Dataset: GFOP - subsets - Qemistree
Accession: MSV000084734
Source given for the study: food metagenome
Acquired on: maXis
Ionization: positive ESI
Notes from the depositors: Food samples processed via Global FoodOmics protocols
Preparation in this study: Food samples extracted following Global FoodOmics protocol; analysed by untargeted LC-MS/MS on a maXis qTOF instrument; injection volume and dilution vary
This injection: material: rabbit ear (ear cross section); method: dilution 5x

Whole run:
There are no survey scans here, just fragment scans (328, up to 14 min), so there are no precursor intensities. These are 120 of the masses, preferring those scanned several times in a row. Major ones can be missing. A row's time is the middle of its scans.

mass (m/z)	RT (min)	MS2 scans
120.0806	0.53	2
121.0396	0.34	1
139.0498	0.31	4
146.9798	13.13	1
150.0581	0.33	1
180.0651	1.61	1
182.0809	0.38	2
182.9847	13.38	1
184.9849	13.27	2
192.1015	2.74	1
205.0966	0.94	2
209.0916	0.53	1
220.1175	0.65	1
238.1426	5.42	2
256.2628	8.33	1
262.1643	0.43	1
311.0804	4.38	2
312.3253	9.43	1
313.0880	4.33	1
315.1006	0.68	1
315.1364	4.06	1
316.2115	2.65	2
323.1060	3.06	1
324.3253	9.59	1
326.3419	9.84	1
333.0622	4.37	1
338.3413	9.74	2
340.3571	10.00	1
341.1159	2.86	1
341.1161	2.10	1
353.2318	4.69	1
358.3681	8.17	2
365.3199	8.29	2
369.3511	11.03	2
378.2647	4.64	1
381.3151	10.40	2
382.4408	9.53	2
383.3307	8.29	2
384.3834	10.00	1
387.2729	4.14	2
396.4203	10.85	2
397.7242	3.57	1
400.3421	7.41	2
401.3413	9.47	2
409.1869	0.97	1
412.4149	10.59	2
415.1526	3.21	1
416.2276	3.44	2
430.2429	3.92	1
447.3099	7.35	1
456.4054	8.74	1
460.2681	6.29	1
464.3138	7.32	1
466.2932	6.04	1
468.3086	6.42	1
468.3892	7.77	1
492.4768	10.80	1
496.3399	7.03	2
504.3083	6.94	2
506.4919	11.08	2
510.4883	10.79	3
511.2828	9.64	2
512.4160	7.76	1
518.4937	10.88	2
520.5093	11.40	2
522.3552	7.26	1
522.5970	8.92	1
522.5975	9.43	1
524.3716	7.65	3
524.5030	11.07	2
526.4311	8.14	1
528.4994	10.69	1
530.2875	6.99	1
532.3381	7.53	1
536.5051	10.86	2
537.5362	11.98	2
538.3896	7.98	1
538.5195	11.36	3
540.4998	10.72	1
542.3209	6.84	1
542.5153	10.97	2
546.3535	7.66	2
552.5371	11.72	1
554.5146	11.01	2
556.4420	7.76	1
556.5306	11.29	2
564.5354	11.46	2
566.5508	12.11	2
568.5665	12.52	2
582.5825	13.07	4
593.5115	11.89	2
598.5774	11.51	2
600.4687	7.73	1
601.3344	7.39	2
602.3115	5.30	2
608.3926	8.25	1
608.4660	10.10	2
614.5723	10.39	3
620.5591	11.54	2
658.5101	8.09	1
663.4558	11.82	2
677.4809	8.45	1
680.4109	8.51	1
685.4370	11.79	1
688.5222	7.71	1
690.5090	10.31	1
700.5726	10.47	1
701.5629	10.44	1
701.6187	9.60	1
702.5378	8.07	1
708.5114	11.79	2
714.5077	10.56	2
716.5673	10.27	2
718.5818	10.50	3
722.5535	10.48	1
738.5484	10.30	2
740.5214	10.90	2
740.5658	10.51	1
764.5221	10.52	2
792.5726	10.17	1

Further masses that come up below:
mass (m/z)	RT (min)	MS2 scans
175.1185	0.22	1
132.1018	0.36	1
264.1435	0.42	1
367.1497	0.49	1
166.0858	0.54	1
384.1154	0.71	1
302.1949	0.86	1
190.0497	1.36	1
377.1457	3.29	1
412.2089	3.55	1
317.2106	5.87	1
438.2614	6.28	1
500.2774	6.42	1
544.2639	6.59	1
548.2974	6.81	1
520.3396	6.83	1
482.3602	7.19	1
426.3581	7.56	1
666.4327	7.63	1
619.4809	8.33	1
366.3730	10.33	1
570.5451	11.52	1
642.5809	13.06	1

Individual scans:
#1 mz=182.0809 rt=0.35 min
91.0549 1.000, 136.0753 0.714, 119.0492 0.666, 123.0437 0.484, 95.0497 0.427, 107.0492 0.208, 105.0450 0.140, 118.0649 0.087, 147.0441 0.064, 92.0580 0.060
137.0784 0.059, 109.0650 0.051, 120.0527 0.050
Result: Tyrosine, C9H11NO3, [M+H]+, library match (level 2). SMILES c1(O)ccc(CC(N)C(=O)O)cc1.
Fragment ions: 91.0549 = C7H7+ benzyl/tropylium | 95.0497 = C6H7O+ | 107.0492 = C7H7O+ hydroxybenzyl | 109.0650 = C7H9O+ | 118.0649 = C8H8N+ | 119.0492 = C8H7O+ | 123.0437 = C7H7O2+ | 136.0753 = C8H10NO+ tyrosine immonium | 147.0441 = C9H7O2+

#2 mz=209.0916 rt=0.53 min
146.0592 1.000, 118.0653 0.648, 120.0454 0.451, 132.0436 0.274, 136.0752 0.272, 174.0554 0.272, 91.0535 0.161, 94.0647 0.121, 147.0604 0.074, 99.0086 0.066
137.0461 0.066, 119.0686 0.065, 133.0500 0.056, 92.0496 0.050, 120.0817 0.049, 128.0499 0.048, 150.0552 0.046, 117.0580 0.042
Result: [M+H]+ of Kynurenine (C10H12N2O3); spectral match. Nc1ccccc1C(=O)CC(N)C(=O)O. Class: Organooxygen compounds.
Fragment ions: 91.0535 = C7H7+ | 92.0496 = C6H6N+ | 94.0647 = C6H8N+ | 99.0086 = C4H3O3+ | 118.0653 = C8H8N+ | 128.0499 = C9H6N+ | 132.0436 = C8H6NO+ | 136.0752 = C8H10NO+ | 146.0592 = C9H8NO+ | 174.0554 = C10H8NO2+

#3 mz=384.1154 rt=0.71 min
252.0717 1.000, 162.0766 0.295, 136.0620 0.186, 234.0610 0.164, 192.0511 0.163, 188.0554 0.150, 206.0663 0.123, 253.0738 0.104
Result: [M+H]+ of S-N6-succinyladenosine (C14H17N5O8); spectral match. N(c1ncnc2c1ncn2C1OC(CO)C(O)C1O)C(CC(=O)O)C(=O)O.
Fragment ions: 136.0620 = C5H6N5+ protonated adenine

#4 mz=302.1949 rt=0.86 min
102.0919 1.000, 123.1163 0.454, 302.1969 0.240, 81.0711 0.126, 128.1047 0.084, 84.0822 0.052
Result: [M+H]+ of C15H27NO5; best candidate, uncertain: CC1(C)CC(OC(=O)CCC(=O)O)CC(C)(C)N1CCO.
Fragment ions: 102.0919 = C5H12NO+ | 123.1163 = C9H15+ | 302.1969 = C15H28NO5+ (precursor)
Possible structures for C15H27NO5 [M+H]+ (probability): CC1(C)CC(OC(=O)CCC(=O)O)CC(C)(C)N1CCO 0.66 | CC1(C)CC(O)CC(C)(C)N1CCOC(=O)CCC(=O)O 0.05 | CCON1C(C)(C)CC(OC(=O)CCC(=O)O)CC1(C)C 0.04 | CC(O)N1C(C)(C)CC(OC(=O)CCC(=O)O)CC1(C)C 0.03 | something else 0.22

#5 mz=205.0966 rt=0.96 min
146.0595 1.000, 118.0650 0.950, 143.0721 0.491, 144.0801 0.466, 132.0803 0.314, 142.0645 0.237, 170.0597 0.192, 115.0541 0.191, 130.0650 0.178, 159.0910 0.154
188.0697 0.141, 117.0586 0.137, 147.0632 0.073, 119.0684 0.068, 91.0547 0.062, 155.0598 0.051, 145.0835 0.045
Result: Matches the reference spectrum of Tryptophan. Formula C11H12N2O2, ion [M+H]+, structure C(N)(Cc1c[nH]c2ccccc12)C(=O)O.
Fragment ions: 91.0547 = C7H7+ | 115.0541 = C9H7+ | 118.0650 = C8H8N+ | 130.0650 = C9H8N+ indolylmethyl (quinolinium) | 132.0803 = C9H10N+ | 142.0645 = C10H8N+ | 143.0721 = C10H9N+• | 144.0801 = C10H10N+ | 146.0595 = C9H8NO+ | 159.0910 = C10H11N2+ tryptophan immonium | 170.0597 = C11H8NO+ | 188.0697 = C11H10NO2+

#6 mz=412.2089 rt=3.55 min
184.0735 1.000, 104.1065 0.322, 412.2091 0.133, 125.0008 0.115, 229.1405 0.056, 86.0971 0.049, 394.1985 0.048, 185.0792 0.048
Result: A weak lead: LPC 9:1;O, C17H34NO8P, [M+H]+.
Fragment ions: 86.0971 = C5H12N+ | 104.1065 = C5H14NO+ | 184.0735 = C5H15NO4P+ | 394.1985 = C17H33NO7P+ | 412.2091 = C17H35NO8P+ (precursor)

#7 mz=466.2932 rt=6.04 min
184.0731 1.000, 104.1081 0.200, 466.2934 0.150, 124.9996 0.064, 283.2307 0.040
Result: LPC 14:1, C22H44NO7P, [M+H]+; lysophosphatidylcholine by its class-specific fragments.
Fragment ions: 124.9996 = C2H6O4P+ | 184.0731 = C5H15NO4P+ | 466.2934 = C22H45NO7P+ (precursor)

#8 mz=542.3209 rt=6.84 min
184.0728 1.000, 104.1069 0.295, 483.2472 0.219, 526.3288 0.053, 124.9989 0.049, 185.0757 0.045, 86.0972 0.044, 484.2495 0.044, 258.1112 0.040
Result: Likely the lipid LPC 20:5 (C28H48NO7P, [M+H]+).
Fragment ions: 86.0972 = C5H12N+ | 104.1069 = C5H14NO+ | 124.9989 = C2H6O4P+ | 184.0728 = C5H15NO4P+ | 483.2472 = C25H40O7P+

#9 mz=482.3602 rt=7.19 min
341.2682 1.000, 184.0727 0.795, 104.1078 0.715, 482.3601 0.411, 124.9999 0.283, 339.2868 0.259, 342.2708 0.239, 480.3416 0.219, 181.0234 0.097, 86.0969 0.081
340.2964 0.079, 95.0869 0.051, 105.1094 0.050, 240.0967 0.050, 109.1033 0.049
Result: Likely the lipid LPC O-16:0 (C24H52NO6P, [M+H]+).
Fragment ions: 86.0969 = C5H12N+ | 104.1078 = C5H14NO+ | 124.9999 = C2H6O4P+ | 184.0727 = C5H15NO4P+ | 339.2868 = C21H39O3+ | 482.3601 = C24H53NO6P+ (precursor)

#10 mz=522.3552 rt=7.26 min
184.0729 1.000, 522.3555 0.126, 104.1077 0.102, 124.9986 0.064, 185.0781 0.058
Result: Lipid: LPC 18:1 (C26H52NO7P, [M+H]+).
Fragment ions: 104.1077 = C5H14NO+ | 124.9986 = C2H6O4P+ | 184.0729 = C5H15NO4P+ | 522.3555 = C26H53NO7P+ (precursor)

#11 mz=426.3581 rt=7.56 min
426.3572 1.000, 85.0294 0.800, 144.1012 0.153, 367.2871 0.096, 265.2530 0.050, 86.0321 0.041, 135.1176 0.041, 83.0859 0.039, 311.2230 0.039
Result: Lipid CAR 18:1 (C25H47NO4, [M+H]+), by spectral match. Class: acylcarnitine.
Fragment ions: 85.0294 = C4H5O2+ | 135.1176 = C10H15+ | 144.1012 = C7H14NO2+ | 265.2530 = C18H33O+ | 311.2230 = C18H31O4+ | 426.3572 = C25H48NO4+ (precursor)

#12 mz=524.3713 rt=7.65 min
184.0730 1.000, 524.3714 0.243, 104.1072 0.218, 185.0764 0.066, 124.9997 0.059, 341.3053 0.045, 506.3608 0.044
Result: Lipid: LPC 18:0 (C26H54NO7P, [M+H]+).
Fragment ions: 104.1072 = C5H14NO+ | 124.9997 = C2H6O4P+ | 184.0730 = C5H15NO4P+ | 341.3053 = C21H41O3+ | 506.3608 = C26H53NO6P+ | 524.3714 = C26H55NO7P+ (precursor)

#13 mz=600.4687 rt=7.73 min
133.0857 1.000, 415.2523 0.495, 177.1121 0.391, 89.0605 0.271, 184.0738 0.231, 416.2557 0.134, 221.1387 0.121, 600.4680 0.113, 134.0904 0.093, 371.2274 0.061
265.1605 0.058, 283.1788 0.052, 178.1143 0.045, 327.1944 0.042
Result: Likely Polidocanol, CCCCCCCCCCCCOCCOCCOCCOCCOCCOCCOCCOCCOCCO or a close isomer (C30H62O10, [M+NH4]+). Class: Organooxygen compounds.
Fragment ions: 89.0605 = C4H9O2+ | 133.0857 = C6H13O3+ | 177.1121 = C8H17O4+ | 221.1387 = C10H21O5+ | 371.2274 = C16H35O9+ | 415.2523 = C18H39O10+ | 600.4680 = C30H66NO10+ (precursor)

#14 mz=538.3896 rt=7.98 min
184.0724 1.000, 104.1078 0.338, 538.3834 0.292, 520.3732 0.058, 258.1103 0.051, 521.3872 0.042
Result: [M+H]+ of LPC 19:0, C27H56NO7P (rule-based lipid annotation).
Fragment ions: 104.1078 = C5H14NO+ | 184.0724 = C5H15NO4P+ | 258.1103 = C8H21NO6P+ | 520.3732 = C27H55NO6P+ | 538.3834 = C27H57NO7P+ (precursor)

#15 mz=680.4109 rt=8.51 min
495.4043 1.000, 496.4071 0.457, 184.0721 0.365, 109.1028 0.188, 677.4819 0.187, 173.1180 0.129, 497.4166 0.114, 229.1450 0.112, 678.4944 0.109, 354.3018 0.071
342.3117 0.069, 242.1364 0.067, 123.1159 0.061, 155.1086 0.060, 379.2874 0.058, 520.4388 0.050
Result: A weak lead: PS 27:1;O, C33H62NO11P, [M+H]+.
Fragment ions: 123.1159 = C9H15+ | 173.1180 = C9H17O3+ | 184.0721 = C5H15NO4P+ | 229.1450 = C15H19NO+• | 354.3018 = C21H40NO3+ | 495.4043 = C30H55O5+ | 497.4166 = C30H57O5+ | 520.4388 = C32H58NO4+

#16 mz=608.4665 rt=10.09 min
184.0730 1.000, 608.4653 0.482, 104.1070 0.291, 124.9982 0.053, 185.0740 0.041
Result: LPC 24:0, C32H66NO7P, [M+H]+; lysophosphatidylcholine by its class-specific fragments.
Fragment ions: 104.1070 = C5H14NO+ | 184.0730 = C5H15NO4P+ | 608.4653 = C32H67NO7P+ (precursor)

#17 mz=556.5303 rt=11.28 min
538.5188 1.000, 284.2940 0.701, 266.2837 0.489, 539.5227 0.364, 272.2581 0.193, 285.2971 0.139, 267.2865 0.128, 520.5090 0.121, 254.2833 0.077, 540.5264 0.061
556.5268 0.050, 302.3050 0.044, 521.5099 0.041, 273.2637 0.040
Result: Likely the lipid Cer 34:0;O3 (C34H69NO4, [M+H]+).
Fragment ions: 254.2833 = C17H36N+ | 266.2837 = C18H36N+ | 272.2581 = C16H34NO2+ | 284.2940 = C18H38NO+ | 302.3050 = C18H40NO2+ | 520.5090 = C34H66NO2+ | 538.5188 = C34H68NO3+ | 556.5268 = C34H70NO4+ (precursor)

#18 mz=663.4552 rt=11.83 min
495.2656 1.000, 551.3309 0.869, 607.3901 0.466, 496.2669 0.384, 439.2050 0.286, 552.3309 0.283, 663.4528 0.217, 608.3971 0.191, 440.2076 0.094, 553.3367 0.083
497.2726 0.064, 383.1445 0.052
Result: Neutral formula C42H63O4P ([M+H]+); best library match Tris(2,4-di-tert-butylphenyl)phosphate, SMILES CC(C)(C)c1ccc(OP(=O)(Oc2ccc(C(C)(C)C)cc2C(C)(C)C)Oc2ccc(C(C)(C)C)cc2C(C)(C)C)c(C(C)(C)C)c1. Belongs to Organic acids and derivatives > Organic phosphoric acids and derivatives.
Fragment ions: 439.2050 = C26H32O4P+ | 495.2656 = C30H40O4P+ | 551.3309 = C34H48O4P+ | 607.3901 = C38H56O4P+ | 608.3971 = C38H57O4P+• | 663.4528 = C42H64O4P+ (precursor)

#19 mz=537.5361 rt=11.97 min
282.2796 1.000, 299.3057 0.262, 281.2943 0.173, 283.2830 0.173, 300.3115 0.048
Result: Tentatively N-[2-(hexadecanoylamino)ethyl]hexadecanamide, CCCCCCCCCCCCCCCC(=O)NCCNC(=O)CCCCCCCCCCCCCCC or a related isomer (C34H68N2O2, [M+H]+). Class: Fatty Acyls.
Fragment ions: 281.2943 = C18H37N2+ | 282.2796 = C18H36NO+ | 299.3057 = C18H39N2O+

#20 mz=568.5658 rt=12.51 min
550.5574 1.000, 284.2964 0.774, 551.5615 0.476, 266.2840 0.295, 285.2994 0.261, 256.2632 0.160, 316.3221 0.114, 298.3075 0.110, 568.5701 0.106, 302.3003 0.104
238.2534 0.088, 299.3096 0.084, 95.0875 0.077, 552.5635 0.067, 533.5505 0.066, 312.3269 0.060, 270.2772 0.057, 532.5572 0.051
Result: [M+H]+ of C36H73NO3. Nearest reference: Cer 36:0;O2; the fit is partial. Compound class: ceramide.
Fragment ions: 266.2840 = C18H36N+ | 284.2964 = C18H38NO+ | 550.5574 = C36H72NO2+ | 568.5701 = C36H74NO3+ (precursor)

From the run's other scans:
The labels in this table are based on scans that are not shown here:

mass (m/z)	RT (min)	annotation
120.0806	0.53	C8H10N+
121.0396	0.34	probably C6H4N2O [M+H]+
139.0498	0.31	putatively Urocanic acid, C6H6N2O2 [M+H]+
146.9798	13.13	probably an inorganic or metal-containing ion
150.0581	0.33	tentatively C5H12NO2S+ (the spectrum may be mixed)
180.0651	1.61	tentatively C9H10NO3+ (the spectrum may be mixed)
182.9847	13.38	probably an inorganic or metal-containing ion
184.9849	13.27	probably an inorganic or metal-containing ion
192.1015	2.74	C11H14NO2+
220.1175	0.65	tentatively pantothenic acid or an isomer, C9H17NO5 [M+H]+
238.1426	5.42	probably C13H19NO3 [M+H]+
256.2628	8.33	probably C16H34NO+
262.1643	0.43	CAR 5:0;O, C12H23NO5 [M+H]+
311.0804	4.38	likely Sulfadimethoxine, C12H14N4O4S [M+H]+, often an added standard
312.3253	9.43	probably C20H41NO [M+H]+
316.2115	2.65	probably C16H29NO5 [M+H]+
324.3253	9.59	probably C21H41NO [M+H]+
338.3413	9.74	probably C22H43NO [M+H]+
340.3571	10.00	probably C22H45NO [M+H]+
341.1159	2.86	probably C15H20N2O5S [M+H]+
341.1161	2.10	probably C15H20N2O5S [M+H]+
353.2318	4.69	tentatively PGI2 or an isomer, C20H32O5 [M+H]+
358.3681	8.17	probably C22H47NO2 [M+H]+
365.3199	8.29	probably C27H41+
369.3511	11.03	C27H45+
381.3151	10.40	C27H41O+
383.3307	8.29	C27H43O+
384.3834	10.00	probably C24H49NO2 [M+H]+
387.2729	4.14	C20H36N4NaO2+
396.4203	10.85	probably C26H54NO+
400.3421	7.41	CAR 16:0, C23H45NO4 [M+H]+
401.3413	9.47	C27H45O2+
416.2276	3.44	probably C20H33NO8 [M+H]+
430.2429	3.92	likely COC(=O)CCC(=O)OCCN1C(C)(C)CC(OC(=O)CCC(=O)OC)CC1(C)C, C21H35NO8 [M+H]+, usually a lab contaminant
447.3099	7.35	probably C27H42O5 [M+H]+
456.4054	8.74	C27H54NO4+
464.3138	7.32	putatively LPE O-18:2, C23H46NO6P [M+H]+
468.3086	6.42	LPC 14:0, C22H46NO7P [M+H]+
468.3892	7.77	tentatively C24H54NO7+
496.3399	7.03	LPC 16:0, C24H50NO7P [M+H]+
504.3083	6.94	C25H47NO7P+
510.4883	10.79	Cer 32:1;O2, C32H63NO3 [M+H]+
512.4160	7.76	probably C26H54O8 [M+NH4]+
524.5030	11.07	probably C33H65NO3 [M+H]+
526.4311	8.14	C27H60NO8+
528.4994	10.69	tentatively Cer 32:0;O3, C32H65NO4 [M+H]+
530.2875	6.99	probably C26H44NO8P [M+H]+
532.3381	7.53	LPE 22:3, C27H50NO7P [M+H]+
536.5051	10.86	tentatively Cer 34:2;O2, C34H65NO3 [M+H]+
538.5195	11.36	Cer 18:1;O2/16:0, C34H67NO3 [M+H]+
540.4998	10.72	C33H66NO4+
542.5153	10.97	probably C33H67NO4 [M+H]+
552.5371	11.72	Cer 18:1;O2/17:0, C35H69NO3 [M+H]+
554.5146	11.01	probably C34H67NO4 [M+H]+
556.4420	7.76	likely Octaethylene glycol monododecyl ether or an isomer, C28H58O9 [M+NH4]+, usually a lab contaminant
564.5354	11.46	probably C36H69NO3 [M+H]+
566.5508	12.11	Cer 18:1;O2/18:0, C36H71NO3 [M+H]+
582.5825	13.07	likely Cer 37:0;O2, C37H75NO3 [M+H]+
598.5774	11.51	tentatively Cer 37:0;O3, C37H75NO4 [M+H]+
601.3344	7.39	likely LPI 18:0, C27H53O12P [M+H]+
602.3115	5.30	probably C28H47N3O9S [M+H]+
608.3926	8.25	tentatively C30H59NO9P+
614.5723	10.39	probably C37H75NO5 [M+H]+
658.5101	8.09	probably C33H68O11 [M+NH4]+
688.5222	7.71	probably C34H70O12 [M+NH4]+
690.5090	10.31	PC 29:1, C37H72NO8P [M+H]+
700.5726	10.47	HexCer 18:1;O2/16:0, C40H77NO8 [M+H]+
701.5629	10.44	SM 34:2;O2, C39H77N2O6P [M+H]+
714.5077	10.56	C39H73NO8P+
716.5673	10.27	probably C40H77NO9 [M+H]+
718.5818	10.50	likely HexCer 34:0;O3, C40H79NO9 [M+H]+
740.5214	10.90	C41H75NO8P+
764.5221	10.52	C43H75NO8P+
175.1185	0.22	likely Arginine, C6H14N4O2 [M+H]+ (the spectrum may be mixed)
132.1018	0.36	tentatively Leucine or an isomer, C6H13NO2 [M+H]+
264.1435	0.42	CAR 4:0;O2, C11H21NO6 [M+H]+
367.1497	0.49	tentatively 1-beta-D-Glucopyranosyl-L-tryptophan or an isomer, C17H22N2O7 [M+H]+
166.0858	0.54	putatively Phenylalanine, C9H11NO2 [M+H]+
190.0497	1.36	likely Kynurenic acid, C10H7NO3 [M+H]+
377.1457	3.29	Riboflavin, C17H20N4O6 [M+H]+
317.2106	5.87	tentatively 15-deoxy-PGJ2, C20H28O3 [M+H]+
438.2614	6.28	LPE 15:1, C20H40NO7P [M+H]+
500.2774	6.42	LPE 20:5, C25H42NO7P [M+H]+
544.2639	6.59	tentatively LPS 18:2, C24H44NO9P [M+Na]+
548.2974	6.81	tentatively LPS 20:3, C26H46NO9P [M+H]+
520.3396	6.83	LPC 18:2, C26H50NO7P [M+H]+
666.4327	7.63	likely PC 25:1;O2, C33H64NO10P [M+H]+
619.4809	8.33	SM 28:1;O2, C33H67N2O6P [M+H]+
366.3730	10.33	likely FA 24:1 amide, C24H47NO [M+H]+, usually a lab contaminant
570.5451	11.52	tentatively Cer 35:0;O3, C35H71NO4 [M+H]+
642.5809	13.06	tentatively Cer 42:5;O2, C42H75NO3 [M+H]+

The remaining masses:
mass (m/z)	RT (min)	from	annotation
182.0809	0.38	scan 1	putatively Tyrosine, C9H11NO3 [M+H]+
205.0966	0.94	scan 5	putatively Tryptophan, C11H12N2O2 [M+H]+
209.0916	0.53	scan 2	putatively Kynurenine, C10H12N2O3 [M+H]+
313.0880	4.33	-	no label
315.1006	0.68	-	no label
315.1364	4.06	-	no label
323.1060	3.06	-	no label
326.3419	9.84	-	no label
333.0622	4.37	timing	probably [M+Na]+ of the molecule that gives 311.0804 (likely Sulfadimethoxine), often an added standard
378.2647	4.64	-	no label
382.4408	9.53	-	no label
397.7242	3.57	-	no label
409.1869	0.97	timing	probably [2M+H]+ of the molecule that gives 205.0966 (putatively Tryptophan)
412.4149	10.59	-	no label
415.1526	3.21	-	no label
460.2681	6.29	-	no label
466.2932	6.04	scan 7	LPC 14:1, C22H44NO7P [M+H]+
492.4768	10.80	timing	probably [M+H-H2O]+ of the molecule that gives 510.4883 (Cer 32:1;O2)
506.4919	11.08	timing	probably [M+H-H2O]+ of the molecule that gives 524.5030 (C33H65NO3)
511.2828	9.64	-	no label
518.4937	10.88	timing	probably [M+H-H2O]+ of the molecule that gives 536.5051 (tentatively Cer 34:2;O2)
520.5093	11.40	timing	probably [M+H-H2O]+ of the molecule that gives 538.5195 (Cer 18:1;O2/16:0)
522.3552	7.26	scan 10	LPC 18:1, C26H52NO7P [M+H]+
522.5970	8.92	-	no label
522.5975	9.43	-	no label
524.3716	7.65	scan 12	LPC 18:0, C26H54NO7P [M+H]+
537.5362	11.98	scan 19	tentatively N-[2-(hexadecanoylamino)ethyl]hexadecanamide or an isomer, C34H68N2O2 [M+H]+, usually a lab contaminant
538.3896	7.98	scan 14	LPC 19:0, C27H56NO7P [M+H]+
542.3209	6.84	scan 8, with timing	likely LPC 20:5, C28H48NO7P [M+H]+, though it may just be [M+Na]+ of the molecule that gives 520.3396 (LPC 18:2)
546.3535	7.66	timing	probably [M+Na]+ of the molecule that gives 524.3716 (LPC 18:0)
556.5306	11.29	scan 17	likely Cer 34:0;O3, C34H69NO4 [M+H]+
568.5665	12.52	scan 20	tentatively Cer 36:0;O2 or an isomer, C36H73NO3 [M+H]+
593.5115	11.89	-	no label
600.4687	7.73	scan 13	likely Polidocanol or an isomer, C30H62O10 [M+NH4]+, usually a lab contaminant
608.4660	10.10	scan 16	LPC 24:0, C32H66NO7P [M+H]+
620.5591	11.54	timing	probably [M+Na]+ of the molecule that gives 598.5774 (tentatively Cer 37:0;O3)
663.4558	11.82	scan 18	putatively Tris(2,4-di-tert-butylphenyl)phosphate, C42H63O4P [M+H]+, usually a lab contaminant
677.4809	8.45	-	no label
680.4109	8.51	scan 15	tentatively PS 27:1;O, C33H62NO11P [M+H]+
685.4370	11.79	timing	probably [M+Na]+ of the molecule that gives 663.4558 (putatively Tris(2,4-di-tert-butylphenyl)phosphate), usually a lab contaminant
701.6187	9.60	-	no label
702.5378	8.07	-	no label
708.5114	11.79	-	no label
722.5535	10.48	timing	probably [M+Na]+ of the molecule that gives 700.5726 (HexCer 18:1;O2/16:0)
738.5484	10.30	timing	probably [M+Na]+ of the molecule that gives 716.5673 (C40H77NO9)
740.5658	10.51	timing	probably [M+Na]+ of the molecule that gives 718.5818 (likely HexCer 34:0;O3)
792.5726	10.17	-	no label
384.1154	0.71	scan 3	putatively S-N6-succinyladenosine, C14H17N5O8 [M+H]+
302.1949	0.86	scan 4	tentatively CC1(C)CC(OC(=O)CCC(=O)O)CC(C)(C)N1CCO, C15H27NO5 [M+H]+, usually a lab contaminant
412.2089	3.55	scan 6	tentatively LPC 9:1;O, C17H34NO8P [M+H]+
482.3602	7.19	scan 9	likely LPC O-16:0, C24H52NO6P [M+H]+
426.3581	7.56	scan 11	putatively CAR 18:1, C25H47NO4 [M+H]+

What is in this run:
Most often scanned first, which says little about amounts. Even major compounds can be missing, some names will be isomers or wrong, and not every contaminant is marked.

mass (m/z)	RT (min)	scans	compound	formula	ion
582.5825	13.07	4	likely Cer 37:0;O2	C37H75NO3	[M+H]+
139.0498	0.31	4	putatively Urocanic acid	C6H6N2O2	[M+H]+
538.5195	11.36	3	Cer 18:1;O2/16:0	C34H67NO3	[M+H]+
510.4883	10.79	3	Cer 32:1;O2	C32H63NO3	[M+H]+
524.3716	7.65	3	LPC 18:0	C26H54NO7P	[M+H]+
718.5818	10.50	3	likely HexCer 34:0;O3	C40H79NO9	[M+H]+
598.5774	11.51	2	tentatively Cer 37:0;O3	C37H75NO4	[M+H]+
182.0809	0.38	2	putatively Tyrosine	C9H11NO3	[M+H]+
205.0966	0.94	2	putatively Tryptophan	C11H12N2O2	[M+H]+
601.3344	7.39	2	likely LPI 18:0	C27H53O12P	[M+H]+
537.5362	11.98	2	tentatively N-[2-(hexadecanoylamino)ethyl]hexadecanamide or an isomer, usually a lab contaminant	C34H68N2O2	[M+H]+
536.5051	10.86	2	tentatively Cer 34:2;O2	C34H65NO3	[M+H]+
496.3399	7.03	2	LPC 16:0	C24H50NO7P	[M+H]+
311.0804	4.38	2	likely Sulfadimethoxine, often an added standard	C12H14N4O4S	[M+H]+
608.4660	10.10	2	LPC 24:0	C32H66NO7P	[M+H]+
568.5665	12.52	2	tentatively Cer 36:0;O2 or an isomer	C36H73NO3	[M+H]+
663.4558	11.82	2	putatively Tris(2,4-di-tert-butylphenyl)phosphate, usually a lab contaminant	C42H63O4P	[M+H]+
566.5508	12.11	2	Cer 18:1;O2/18:0	C36H71NO3	[M+H]+
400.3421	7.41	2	CAR 16:0	C23H45NO4	[M+H]+
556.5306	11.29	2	likely Cer 34:0;O3	C34H69NO4	[M+H]+
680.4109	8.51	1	tentatively PS 27:1;O	C33H62NO11P	[M+H]+
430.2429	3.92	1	likely COC(=O)CCC(=O)OCCN1C(C)(C)CC(OC(=O)CCC(=O)OC)CC1(C)C, usually a lab contaminant	C21H35NO8	[M+H]+
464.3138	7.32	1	putatively LPE O-18:2	C23H46NO6P	[M+H]+
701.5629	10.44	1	SM 34:2;O2	C39H77N2O6P	[M+H]+
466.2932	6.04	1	LPC 14:1	C22H44NO7P	[M+H]+
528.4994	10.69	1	tentatively Cer 32:0;O3	C32H65NO4	[M+H]+
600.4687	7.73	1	likely Polidocanol or an isomer, usually a lab contaminant	C30H62O10	[M+NH4]+
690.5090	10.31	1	PC 29:1	C37H72NO8P	[M+H]+
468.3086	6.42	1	LPC 14:0	C22H46NO7P	[M+H]+
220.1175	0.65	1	tentatively pantothenic acid or an isomer	C9H17NO5	[M+H]+
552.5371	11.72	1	Cer 18:1;O2/17:0	C35H69NO3	[M+H]+
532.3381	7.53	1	LPE 22:3	C27H50NO7P	[M+H]+
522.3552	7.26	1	LPC 18:1	C26H52NO7P	[M+H]+
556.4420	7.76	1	likely Octaethylene glycol monododecyl ether or an isomer, usually a lab contaminant	C28H58O9	[M+NH4]+
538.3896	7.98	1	LPC 19:0	C27H56NO7P	[M+H]+
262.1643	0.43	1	CAR 5:0;O	C12H23NO5	[M+H]+
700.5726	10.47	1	HexCer 18:1;O2/16:0	C40H77NO8	[M+H]+
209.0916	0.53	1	putatively Kynurenine	C10H12N2O3	[M+H]+
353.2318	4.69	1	tentatively PGI2 or an isomer	C20H32O5	[M+H]+
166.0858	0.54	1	putatively Phenylalanine	C9H11NO2	[M+H]+
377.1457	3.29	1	Riboflavin	C17H20N4O6	[M+H]+
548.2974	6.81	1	tentatively LPS 20:3	C26H46NO9P	[M+H]+
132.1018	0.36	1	tentatively Leucine or an isomer	C6H13NO2	[M+H]+
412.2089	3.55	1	tentatively LPC 9:1;O	C17H34NO8P	[M+H]+
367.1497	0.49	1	tentatively 1-beta-D-Glucopyranosyl-L-tryptophan or an isomer	C17H22N2O7	[M+H]+
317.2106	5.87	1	tentatively 15-deoxy-PGJ2	C20H28O3	[M+H]+
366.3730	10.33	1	likely FA 24:1 amide, usually a lab contaminant	C24H47NO	[M+H]+
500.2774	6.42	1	LPE 20:5	C25H42NO7P	[M+H]+
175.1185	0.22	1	likely Arginine (the spectrum may be mixed)	C6H14N4O2	[M+H]+
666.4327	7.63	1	likely PC 25:1;O2	C33H64NO10P	[M+H]+
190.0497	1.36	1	likely Kynurenic acid	C10H7NO3	[M+H]+
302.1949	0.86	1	tentatively CC1(C)CC(OC(=O)CCC(=O)O)CC(C)(C)N1CCO, usually a lab contaminant	C15H27NO5	[M+H]+
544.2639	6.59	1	tentatively LPS 18:2	C24H44NO9P	[M+Na]+
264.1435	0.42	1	CAR 4:0;O2	C11H21NO6	[M+H]+
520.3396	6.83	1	LPC 18:2	C26H50NO7P	[M+H]+
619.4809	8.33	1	SM 28:1;O2	C33H67N2O6P	[M+H]+
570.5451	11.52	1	tentatively Cer 35:0;O3	C35H71NO4	[M+H]+
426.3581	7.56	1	putatively CAR 18:1	C25H47NO4	[M+H]+
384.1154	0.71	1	putatively S-N6-succinyladenosine	C14H17N5O8	[M+H]+
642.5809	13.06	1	tentatively Cer 42:5;O2	C42H75NO3	[M+H]+
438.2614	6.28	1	LPE 15:1	C20H40NO7P	[M+H]+
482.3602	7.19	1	likely LPC O-16:0	C24H52NO6P	[M+H]+